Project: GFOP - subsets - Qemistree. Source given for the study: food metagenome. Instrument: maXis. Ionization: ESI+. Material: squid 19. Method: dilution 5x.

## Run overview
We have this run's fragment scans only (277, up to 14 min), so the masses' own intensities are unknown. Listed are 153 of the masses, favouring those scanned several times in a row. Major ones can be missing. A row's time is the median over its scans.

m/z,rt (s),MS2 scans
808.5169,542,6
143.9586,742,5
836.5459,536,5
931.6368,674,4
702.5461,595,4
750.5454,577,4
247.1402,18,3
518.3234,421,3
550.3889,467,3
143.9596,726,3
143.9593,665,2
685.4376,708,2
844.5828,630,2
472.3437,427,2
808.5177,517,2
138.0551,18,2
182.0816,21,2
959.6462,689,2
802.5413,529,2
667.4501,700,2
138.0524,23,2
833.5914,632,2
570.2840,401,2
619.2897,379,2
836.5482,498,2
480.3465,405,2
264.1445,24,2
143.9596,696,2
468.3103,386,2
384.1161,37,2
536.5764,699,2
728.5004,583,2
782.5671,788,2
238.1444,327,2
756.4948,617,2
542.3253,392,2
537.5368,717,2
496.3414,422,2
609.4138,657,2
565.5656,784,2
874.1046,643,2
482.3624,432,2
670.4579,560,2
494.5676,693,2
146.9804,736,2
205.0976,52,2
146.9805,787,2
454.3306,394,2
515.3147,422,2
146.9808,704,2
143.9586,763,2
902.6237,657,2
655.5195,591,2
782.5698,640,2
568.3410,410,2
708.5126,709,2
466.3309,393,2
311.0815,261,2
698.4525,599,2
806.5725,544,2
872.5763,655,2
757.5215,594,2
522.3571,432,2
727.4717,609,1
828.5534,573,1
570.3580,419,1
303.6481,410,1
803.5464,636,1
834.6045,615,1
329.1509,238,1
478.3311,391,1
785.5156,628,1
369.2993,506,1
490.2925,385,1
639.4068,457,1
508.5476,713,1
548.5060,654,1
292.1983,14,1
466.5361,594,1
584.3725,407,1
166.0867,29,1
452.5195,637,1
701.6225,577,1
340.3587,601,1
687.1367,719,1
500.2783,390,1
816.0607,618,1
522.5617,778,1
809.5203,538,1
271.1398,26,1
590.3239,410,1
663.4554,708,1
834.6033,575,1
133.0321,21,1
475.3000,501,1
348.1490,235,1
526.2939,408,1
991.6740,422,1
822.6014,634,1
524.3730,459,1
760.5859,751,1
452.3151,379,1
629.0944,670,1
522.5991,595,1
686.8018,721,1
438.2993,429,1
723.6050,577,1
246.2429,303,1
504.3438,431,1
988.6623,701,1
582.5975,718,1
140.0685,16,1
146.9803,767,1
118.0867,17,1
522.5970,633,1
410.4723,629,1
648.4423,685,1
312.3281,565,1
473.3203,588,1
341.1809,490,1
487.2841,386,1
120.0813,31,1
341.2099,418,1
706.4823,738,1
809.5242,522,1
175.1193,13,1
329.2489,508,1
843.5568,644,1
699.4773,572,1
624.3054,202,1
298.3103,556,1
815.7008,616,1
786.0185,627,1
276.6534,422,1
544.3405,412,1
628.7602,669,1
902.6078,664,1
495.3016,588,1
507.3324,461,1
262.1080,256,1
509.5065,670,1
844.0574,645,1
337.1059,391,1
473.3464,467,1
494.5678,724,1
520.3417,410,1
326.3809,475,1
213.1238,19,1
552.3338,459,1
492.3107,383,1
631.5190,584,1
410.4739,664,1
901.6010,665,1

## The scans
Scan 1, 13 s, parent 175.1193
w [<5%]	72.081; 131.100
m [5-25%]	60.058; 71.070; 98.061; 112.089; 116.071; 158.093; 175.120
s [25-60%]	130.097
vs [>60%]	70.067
Putatively Arginine (C6H14N4O2, [M+H]+): N=C(N)NCCCC(N)C(=O)O Isomers are not excluded. (Organic acids and derivatives > Carboxylic acids and derivatives).
Peak assignments: 175.120 C6H15N4O2+ precursor; 158.093 C6H12N3O2+; 130.097 C5H12N3O+; 116.071 C5H10NO2+ (*CCCC(N)C(=O)O); 72.081 C4H10N+

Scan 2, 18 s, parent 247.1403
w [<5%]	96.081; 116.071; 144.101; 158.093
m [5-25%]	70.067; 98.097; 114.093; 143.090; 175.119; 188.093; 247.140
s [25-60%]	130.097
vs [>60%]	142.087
C9H18N4O4, [M+H]+: Octopine or an isomer (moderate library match). CC(NC(CCCN=C(N)N)C(=O)O)C(=O)O. Compound class: Organic acids and derivatives / Carboxylic acids and derivatives.
Peak assignments: 247.140 C9H19N4O4+ precursor; 188.093 C8H14NO4+; 175.119 C6H15N4O2+; 158.093 C6H12N3O2+; 142.087 C7H12NO2+; 130.097 C5H12N3O+; 116.071 C5H10NO2+; 114.093 C6H12NO+; 98.097 C6H12N+

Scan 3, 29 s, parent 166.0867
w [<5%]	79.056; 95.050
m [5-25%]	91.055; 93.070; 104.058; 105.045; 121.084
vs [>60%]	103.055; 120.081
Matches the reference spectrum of Phenylalanine. Formula C9H11NO2, ion [M+H]+, structure NC(Cc1ccccc1)C(=O)O. (Organic acids and derivatives > Carboxylic acids and derivatives).
Peak assignments: 120.081 C8H10N+ phenylalanine immonium; 103.055 C8H7+; 95.050 C6H7O+; 93.070 C7H9+ (*Cc1ccccc1); 91.055 C7H7+ benzyl/tropylium

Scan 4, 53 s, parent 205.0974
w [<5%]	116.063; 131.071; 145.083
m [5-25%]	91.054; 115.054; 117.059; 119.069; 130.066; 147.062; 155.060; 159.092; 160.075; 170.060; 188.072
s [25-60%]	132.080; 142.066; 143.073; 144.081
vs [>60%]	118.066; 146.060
[M+H]+ of Tryptophan (C11H12N2O2); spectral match. NC(Cc1c[nH]c2ccccc12)C(=O)O No standard was run, so an isomer is possible. (Organoheterocyclic compounds / Indoles and derivatives).
Peak assignments: 188.072 C11H10NO2+; 170.060 C11H8NO+; 159.092 C10H11N2+ tryptophan immonium; 146.060 C9H8NO+; 144.081 C10H10N+; 143.073 C10H9N+•; 142.066 C10H8N+; 130.066 C9H8N+ indolylmethyl (quinolinium); 118.066 C8H8N+ (*c1c[nH]c2ccccc12); 117.059 C8H7N+•; 115.054 C9H7+; 91.054 C7H7+

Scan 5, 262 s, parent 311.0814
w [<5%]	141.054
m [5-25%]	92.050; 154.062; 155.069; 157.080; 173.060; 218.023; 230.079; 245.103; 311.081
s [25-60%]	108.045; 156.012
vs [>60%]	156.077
Likely Sulfadimethoxine, COc1cc(NS(=O)(=O)c2ccc(N)cc2)nc(OC)n1 (C12H14N4O4S, [M+H]+). (p = 0.79). Likely class: Benzene and substituted derivatives.
Candidates for C12H14N4O4S [M+H]+, with the chance of each: 79% Sulfadimethoxine, COc1cc(NS(=O)(=O)c2ccc(N)cc2)nc(OC)n1; 9% sulphamoprine, COc1cc(OC)nc(NS(=O)(=O)c2ccc(N)cc2)n1; 5% Sulfadoxine, COc1ncnc(NS(=O)(=O)c2ccc(N)cc2)c1OC; 7% none of these
Peak assignments: 311.081 C12H15N4O4S+ precursor; 218.023 C6H8N3O4S+ (*S(=O)(=O)Nc1cc(OC)nc(OC)n1); 156.077 C6H10N3O2+ (*Nc1cc(OC)nc(OC)n1); 156.012 C6H6NO2S+ (*S(=O)(=O)c1ccc(N)cc1); 154.062 C6H8N3O2+ (*Nc1cc(OC)nc(OC)n1); 108.045 C6H6NO+; 92.050 C6H6N+ (*c1ccc(N)cc1)

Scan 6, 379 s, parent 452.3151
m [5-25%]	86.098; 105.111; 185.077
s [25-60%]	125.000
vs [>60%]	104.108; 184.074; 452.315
A weak lead: LPC O-14:1, C22H46NO6P, [M+H]+. (p = 0.57).
Peak assignments: 452.315 C22H47NO6P+ precursor; 125.000 C2H6O4P+; 104.108 C5H14NO+

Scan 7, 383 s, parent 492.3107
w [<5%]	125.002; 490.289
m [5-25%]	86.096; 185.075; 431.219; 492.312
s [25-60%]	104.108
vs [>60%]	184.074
lysophosphatidylcholine; LPC 16:2; C24H46NO7P; [M+H]+. Double-bond position and branching are not determined.
Peak assignments: 492.312 C24H47NO7P+ precursor; 104.108 C5H14NO+; 86.096 C5H12N+

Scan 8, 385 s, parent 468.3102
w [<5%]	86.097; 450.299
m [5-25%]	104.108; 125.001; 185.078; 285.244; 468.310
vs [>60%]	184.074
Fragments are those of a lysophosphatidylcholine. Mass fits LPC 14:0, C22H46NO7P, as [M+H]+. Branching and the place of the chain on the backbone are not determined.
Peak assignments: 468.310 C22H47NO7P+ precursor; 285.244 C17H33O3+; 125.001 C2H6O4P+; 104.108 C5H14NO+; 86.097 C5H12N+

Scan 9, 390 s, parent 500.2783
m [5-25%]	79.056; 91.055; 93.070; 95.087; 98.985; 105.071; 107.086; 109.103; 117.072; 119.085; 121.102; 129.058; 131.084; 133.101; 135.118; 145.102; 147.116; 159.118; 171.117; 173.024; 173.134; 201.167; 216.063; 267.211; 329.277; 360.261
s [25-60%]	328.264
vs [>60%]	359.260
lysophosphatidylethanolamine; LPE 20:5; C25H42NO7P; [M+H]+.
Peak assignments: 359.260 C23H35O3+; 328.264 C22H34NO+; 267.211 C20H27+; 216.063 C5H15NO6P+; 173.134 C13H17+; 159.118 C12H15+; 145.102 C11H13+; 135.118 C10H15+; 133.101 C10H13+; 121.102 C9H13+; 107.086 C8H11+; 105.071 C8H9+; 98.985 H4O4P+; 95.087 C7H11+; 93.070 C7H9+; 91.055 C7H7+

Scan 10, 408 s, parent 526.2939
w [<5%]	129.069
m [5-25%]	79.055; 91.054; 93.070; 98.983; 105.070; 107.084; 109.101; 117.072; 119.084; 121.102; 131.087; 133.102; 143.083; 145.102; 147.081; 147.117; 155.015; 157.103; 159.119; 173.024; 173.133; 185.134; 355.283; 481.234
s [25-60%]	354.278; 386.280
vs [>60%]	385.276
lysophosphatidylethanolamine; LPE 22:6; C27H44NO7P; [M+H]+.
Peak assignments: 385.276 C25H37O3+; 185.134 C14H17+; 173.133 C13H17+; 159.119 C12H15+; 157.103 C12H13+; 147.117 C11H15+; 147.081 C10H11O+; 145.102 C11H13+; 133.102 C10H13+; 131.087 C10H11+; 121.102 C9H13+; 109.101 C8H13+; 105.070 C8H9+; 93.070 C7H9+; 79.055 C6H7+

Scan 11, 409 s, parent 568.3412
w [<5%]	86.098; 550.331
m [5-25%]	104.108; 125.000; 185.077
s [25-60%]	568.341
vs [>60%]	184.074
[M+H]+ of LPC 22:6, C30H50NO7P (rule-based lipid annotation).
Peak assignments: 568.341 C30H51NO7P+ precursor; 550.331 C30H49NO6P+; 125.000 C2H6O4P+; 104.108 C5H14NO+

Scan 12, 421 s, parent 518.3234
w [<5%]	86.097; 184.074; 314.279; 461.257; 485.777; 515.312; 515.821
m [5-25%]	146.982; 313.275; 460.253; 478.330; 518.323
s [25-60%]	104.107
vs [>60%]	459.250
C24H50NO7P, [M+Na]+: LPC 16:0 or an isomer (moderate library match). The spectrum gives chain length, not branching or attachment site. (lysophosphatidylcholine).
Peak assignments: 459.250 C21H41NaO7P+; 313.275 C19H37O3+; 146.982 C2H5NaO4P+; 104.107 C5H14NO+; 86.097 C5H12N+

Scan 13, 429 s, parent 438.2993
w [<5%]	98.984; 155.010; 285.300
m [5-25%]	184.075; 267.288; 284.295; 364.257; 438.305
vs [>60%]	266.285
Level 3: C21H44NO6P | [M+H]+ | LPE O-16:1 or isomer. Compound class: ether lysophosphatidylethanolamine.
Peak assignments: 438.305 C21H45NO6P+ precursor; 284.295 C18H38NO+; 266.285 C18H36N+; 98.984 H4O4P+

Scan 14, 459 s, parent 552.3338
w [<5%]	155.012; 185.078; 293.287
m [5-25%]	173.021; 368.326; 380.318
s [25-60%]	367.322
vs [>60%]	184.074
A weak lead: LPS 20:1, C26H50NO9P, [M+H]+. (p = 0.64).
Peak assignments: 380.318 C23H42NO3+; 367.322 C23H43O3+; 173.021 C3H10O6P+; 155.012 C3H8O5P+

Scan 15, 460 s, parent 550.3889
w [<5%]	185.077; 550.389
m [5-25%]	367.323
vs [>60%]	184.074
[M+H]+ of LPC 20:1, C28H56NO7P. (p = 0.98).
Peak assignments: 550.389 C28H57NO7P+ precursor; 367.323 C23H43O3+

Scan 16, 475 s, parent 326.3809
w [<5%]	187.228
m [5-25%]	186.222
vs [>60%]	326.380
[M]+ of C22H48N: Didecyl-dimethylammonium, CCCCCCCCCC[N+](C)(C)CCCCCCCCCC, or an isomer much like it. (p = 0.96). Likely class: Organonitrogen compounds.
Peak assignments: 326.380 C22H48N+ precursor; 186.222 C12H28N+

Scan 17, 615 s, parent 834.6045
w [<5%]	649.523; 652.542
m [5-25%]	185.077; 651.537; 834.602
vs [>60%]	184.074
PC 40:6, C48H84NO8P, [M+H]+; phosphatidylcholine by its class-specific fragments. Only the total of carbons and double bonds is known.

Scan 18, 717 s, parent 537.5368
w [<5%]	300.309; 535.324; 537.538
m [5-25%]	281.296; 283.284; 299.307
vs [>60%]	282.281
[M+H]+ of C34H68N2O2; a weak lead is N-[2-(hexadecanoylamino)ethyl]hexadecanamide, CCCCCCCCCCCCCCCC(=O)NCCNC(=O)CCCCCCCCCCCCCCC or something close to it. (p = 0.68). Likely class: Fatty Acyls.
Peak assignments: 537.538 C34H69N2O2+ precursor; 299.307 C18H39N2O+; 282.281 C18H36NO+; 281.296 C18H37N2+

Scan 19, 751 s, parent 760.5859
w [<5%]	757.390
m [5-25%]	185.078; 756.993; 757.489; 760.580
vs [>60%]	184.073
Fragments are those of a phosphatidylcholine. Mass fits PC 34:1, C42H82NO8P, as [M+H]+. Sum composition; the individual chains are not resolved.

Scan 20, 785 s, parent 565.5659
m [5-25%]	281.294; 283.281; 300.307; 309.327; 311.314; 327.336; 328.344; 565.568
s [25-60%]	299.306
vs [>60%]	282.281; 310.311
[M+H]+ of C36H72N2O2; a weak lead is N-[2-(hexadecanoylamino)ethyl]octadecanamide, CCCCCCCCCCCCCCCCCC(=O)NCCNC(=O)CCCCCCCCCCCCCCC or something close to it.

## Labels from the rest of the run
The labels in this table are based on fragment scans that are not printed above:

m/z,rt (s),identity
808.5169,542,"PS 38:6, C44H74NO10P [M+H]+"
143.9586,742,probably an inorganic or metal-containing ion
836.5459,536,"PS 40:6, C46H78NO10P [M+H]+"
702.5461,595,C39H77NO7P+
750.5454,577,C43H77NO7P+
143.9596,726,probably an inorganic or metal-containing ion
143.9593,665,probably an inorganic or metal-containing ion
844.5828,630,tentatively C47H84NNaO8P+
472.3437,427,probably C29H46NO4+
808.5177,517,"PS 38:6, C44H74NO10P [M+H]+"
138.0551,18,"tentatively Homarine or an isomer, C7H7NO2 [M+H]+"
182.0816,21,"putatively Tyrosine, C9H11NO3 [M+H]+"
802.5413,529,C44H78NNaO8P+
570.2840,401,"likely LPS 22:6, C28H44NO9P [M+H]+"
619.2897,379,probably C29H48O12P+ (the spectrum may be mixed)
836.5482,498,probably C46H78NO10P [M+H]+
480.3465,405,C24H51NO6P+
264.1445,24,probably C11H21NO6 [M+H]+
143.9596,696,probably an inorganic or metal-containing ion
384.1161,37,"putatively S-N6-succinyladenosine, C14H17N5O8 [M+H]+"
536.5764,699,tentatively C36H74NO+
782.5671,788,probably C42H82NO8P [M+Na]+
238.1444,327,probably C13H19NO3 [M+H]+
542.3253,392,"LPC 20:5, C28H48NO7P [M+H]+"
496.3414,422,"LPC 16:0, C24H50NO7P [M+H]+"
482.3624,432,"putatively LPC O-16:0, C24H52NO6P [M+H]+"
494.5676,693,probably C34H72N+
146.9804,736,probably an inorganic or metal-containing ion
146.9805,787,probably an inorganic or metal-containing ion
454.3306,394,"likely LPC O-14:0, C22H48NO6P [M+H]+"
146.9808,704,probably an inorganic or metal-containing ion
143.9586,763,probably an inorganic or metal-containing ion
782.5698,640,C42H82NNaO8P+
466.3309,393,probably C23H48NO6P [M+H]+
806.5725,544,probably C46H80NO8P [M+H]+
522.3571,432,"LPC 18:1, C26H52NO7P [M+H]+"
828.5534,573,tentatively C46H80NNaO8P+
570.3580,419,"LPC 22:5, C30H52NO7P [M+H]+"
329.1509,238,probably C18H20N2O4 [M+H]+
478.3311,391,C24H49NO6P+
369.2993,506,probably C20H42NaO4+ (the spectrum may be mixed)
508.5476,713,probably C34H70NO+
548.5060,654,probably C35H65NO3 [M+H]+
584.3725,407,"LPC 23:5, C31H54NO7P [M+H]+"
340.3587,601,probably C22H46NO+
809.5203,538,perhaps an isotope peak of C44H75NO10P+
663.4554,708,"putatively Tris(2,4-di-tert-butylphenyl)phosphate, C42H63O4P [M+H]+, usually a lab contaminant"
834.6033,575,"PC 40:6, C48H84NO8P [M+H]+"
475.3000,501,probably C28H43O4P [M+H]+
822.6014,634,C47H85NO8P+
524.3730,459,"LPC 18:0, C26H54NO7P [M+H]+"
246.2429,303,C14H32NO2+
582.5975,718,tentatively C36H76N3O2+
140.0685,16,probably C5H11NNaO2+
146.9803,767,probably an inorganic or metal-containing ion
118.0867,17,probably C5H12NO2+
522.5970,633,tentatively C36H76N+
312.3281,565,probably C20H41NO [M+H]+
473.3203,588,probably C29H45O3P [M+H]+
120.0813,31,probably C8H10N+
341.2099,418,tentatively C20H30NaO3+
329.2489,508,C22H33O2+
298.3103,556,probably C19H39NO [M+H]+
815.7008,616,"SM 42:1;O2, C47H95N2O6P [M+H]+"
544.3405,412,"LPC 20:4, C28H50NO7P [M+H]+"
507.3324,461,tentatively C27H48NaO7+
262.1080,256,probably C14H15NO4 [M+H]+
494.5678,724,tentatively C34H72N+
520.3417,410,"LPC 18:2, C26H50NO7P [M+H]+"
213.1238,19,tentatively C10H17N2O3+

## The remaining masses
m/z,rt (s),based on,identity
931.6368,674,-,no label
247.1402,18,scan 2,"tentatively Octopine or an isomer, C9H18N4O4 [M+H]+"
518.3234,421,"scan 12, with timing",probably [M+Na]+ of the molecule that gives 496.3414 (LPC 16:0)
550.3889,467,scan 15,"LPC 20:1, C28H56NO7P [M+H]+"
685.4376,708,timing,"probably [M+Na]+ of the molecule that gives 663.4554 (putatively Tris(2,4-di-tert-butylphenyl)phosphate), usually a lab contaminant"
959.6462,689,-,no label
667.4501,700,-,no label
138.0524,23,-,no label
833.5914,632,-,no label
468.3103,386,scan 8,"LPC 14:0, C22H46NO7P [M+H]+"
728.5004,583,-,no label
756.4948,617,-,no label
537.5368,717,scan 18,"tentatively N-[2-(hexadecanoylamino)ethyl]hexadecanamide or an isomer, C34H68N2O2 [M+H]+, usually a lab contaminant"
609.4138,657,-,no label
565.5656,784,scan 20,"tentatively N-[2-(hexadecanoylamino)ethyl]octadecanamide or an isomer, C36H72N2O2 [M+H]+, usually a lab contaminant"
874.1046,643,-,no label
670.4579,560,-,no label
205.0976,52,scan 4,"putatively Tryptophan, C11H12N2O2 [M+H]+"
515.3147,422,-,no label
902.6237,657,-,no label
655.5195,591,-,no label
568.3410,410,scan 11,"LPC 22:6, C30H50NO7P [M+H]+"
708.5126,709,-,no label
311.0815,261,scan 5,"likely Sulfadimethoxine, C12H14N4O4S [M+H]+, often an added standard"
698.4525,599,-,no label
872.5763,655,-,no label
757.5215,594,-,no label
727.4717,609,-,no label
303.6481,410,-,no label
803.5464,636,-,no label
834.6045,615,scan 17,"PC 40:6, C48H84NO8P [M+H]+"
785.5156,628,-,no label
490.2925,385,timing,probably [M+Na]+ of the molecule that gives 468.3103 (LPC 14:0)
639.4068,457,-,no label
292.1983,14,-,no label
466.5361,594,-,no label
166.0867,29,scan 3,"putatively Phenylalanine, C9H11NO2 [M+H]+"
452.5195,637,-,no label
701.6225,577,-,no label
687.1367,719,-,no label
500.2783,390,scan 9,"LPE 20:5, C25H42NO7P [M+H]+"
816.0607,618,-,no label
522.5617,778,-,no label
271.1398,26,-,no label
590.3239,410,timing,probably [M+Na]+ of the molecule that gives 568.3410 (LPC 22:6)
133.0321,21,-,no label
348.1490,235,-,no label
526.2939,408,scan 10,"LPE 22:6, C27H44NO7P [M+H]+"
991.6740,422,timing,probably [2M+H]+ of the molecule that gives 496.3414 (LPC 16:0)
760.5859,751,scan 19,"PC 34:1, C42H82NO8P [M+H]+"
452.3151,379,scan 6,"tentatively LPC O-14:1, C22H46NO6P [M+H]+"
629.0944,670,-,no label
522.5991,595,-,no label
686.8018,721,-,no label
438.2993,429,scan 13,"tentatively LPE O-16:1 or an isomer, C21H44NO6P [M+H]+"
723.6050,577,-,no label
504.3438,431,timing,probably [M+Na]+ of the molecule that gives 482.3624 (putatively LPC O-16:0)
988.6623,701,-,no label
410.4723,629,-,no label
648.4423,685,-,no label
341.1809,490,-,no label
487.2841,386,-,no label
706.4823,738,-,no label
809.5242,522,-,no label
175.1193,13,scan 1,"putatively Arginine, C6H14N4O2 [M+H]+"
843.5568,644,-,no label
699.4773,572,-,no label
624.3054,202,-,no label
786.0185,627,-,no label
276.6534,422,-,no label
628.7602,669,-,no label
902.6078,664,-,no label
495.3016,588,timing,probably [M+Na]+ of the molecule that gives 473.3203 (C29H45O3P)
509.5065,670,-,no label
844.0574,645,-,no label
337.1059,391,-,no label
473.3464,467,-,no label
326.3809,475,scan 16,"Didecyl-dimethylammonium or an isomer, C22H48N [M]+, usually a lab contaminant"
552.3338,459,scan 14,"tentatively LPS 20:1, C26H50NO9P [M+H]+"
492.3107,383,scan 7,"LPC 16:2, C24H46NO7P [M+H]+"
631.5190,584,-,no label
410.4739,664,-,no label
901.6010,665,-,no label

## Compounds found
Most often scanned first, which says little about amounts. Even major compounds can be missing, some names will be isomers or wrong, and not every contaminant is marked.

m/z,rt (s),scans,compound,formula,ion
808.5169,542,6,PS 38:6,C44H74NO10P,[M+H]+
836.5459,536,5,PS 40:6,C46H78NO10P,[M+H]+
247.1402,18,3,tentatively Octopine or an isomer,C9H18N4O4,[M+H]+
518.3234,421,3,LPC 16:0,C24H50NO7P,probably [M+Na]+
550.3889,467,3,LPC 20:1,C28H56NO7P,[M+H]+
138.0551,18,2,tentatively Homarine or an isomer,C7H7NO2,[M+H]+
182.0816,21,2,putatively Tyrosine,C9H11NO3,[M+H]+
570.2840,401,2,likely LPS 22:6,C28H44NO9P,[M+H]+
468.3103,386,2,LPC 14:0,C22H46NO7P,[M+H]+
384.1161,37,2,putatively S-N6-succinyladenosine,C14H17N5O8,[M+H]+
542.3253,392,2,LPC 20:5,C28H48NO7P,[M+H]+
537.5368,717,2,"tentatively N-[2-(hexadecanoylamino)ethyl]hexadecanamide or an isomer, usually a lab contaminant",C34H68N2O2,[M+H]+
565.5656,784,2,"tentatively N-[2-(hexadecanoylamino)ethyl]octadecanamide or an isomer, usually a lab contaminant",C36H72N2O2,[M+H]+
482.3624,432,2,putatively LPC O-16:0,C24H52NO6P,[M+H]+
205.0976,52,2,putatively Tryptophan,C11H12N2O2,[M+H]+
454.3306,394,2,likely LPC O-14:0,C22H48NO6P,[M+H]+
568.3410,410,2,LPC 22:6,C30H50NO7P,[M+H]+
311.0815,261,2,"likely Sulfadimethoxine, often an added standard",C12H14N4O4S,[M+H]+
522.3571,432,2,LPC 18:1,C26H52NO7P,[M+H]+
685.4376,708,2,"putatively Tris(2,4-di-tert-butylphenyl)phosphate, usually a lab contaminant",C42H63O4P,probably [M+Na]+
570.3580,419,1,LPC 22:5,C30H52NO7P,[M+H]+
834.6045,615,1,PC 40:6,C48H84NO8P,[M+H]+
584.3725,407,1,LPC 23:5,C31H54NO7P,[M+H]+
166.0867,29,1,putatively Phenylalanine,C9H11NO2,[M+H]+
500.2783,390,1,LPE 20:5,C25H42NO7P,[M+H]+
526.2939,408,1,LPE 22:6,C27H44NO7P,[M+H]+
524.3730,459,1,LPC 18:0,C26H54NO7P,[M+H]+
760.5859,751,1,PC 34:1,C42H82NO8P,[M+H]+
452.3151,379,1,tentatively LPC O-14:1,C22H46NO6P,[M+H]+
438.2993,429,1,tentatively LPE O-16:1 or an isomer,C21H44NO6P,[M+H]+
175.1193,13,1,putatively Arginine,C6H14N4O2,[M+H]+
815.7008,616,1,SM 42:1;O2,C47H95N2O6P,[M+H]+
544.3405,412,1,LPC 20:4,C28H50NO7P,[M+H]+
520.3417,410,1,LPC 18:2,C26H50NO7P,[M+H]+
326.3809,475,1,"Didecyl-dimethylammonium or an isomer, usually a lab contaminant",C22H48N,[M]+
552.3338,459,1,tentatively LPS 20:1,C26H50NO9P,[M+H]+
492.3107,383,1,LPC 16:2,C24H46NO7P,[M+H]+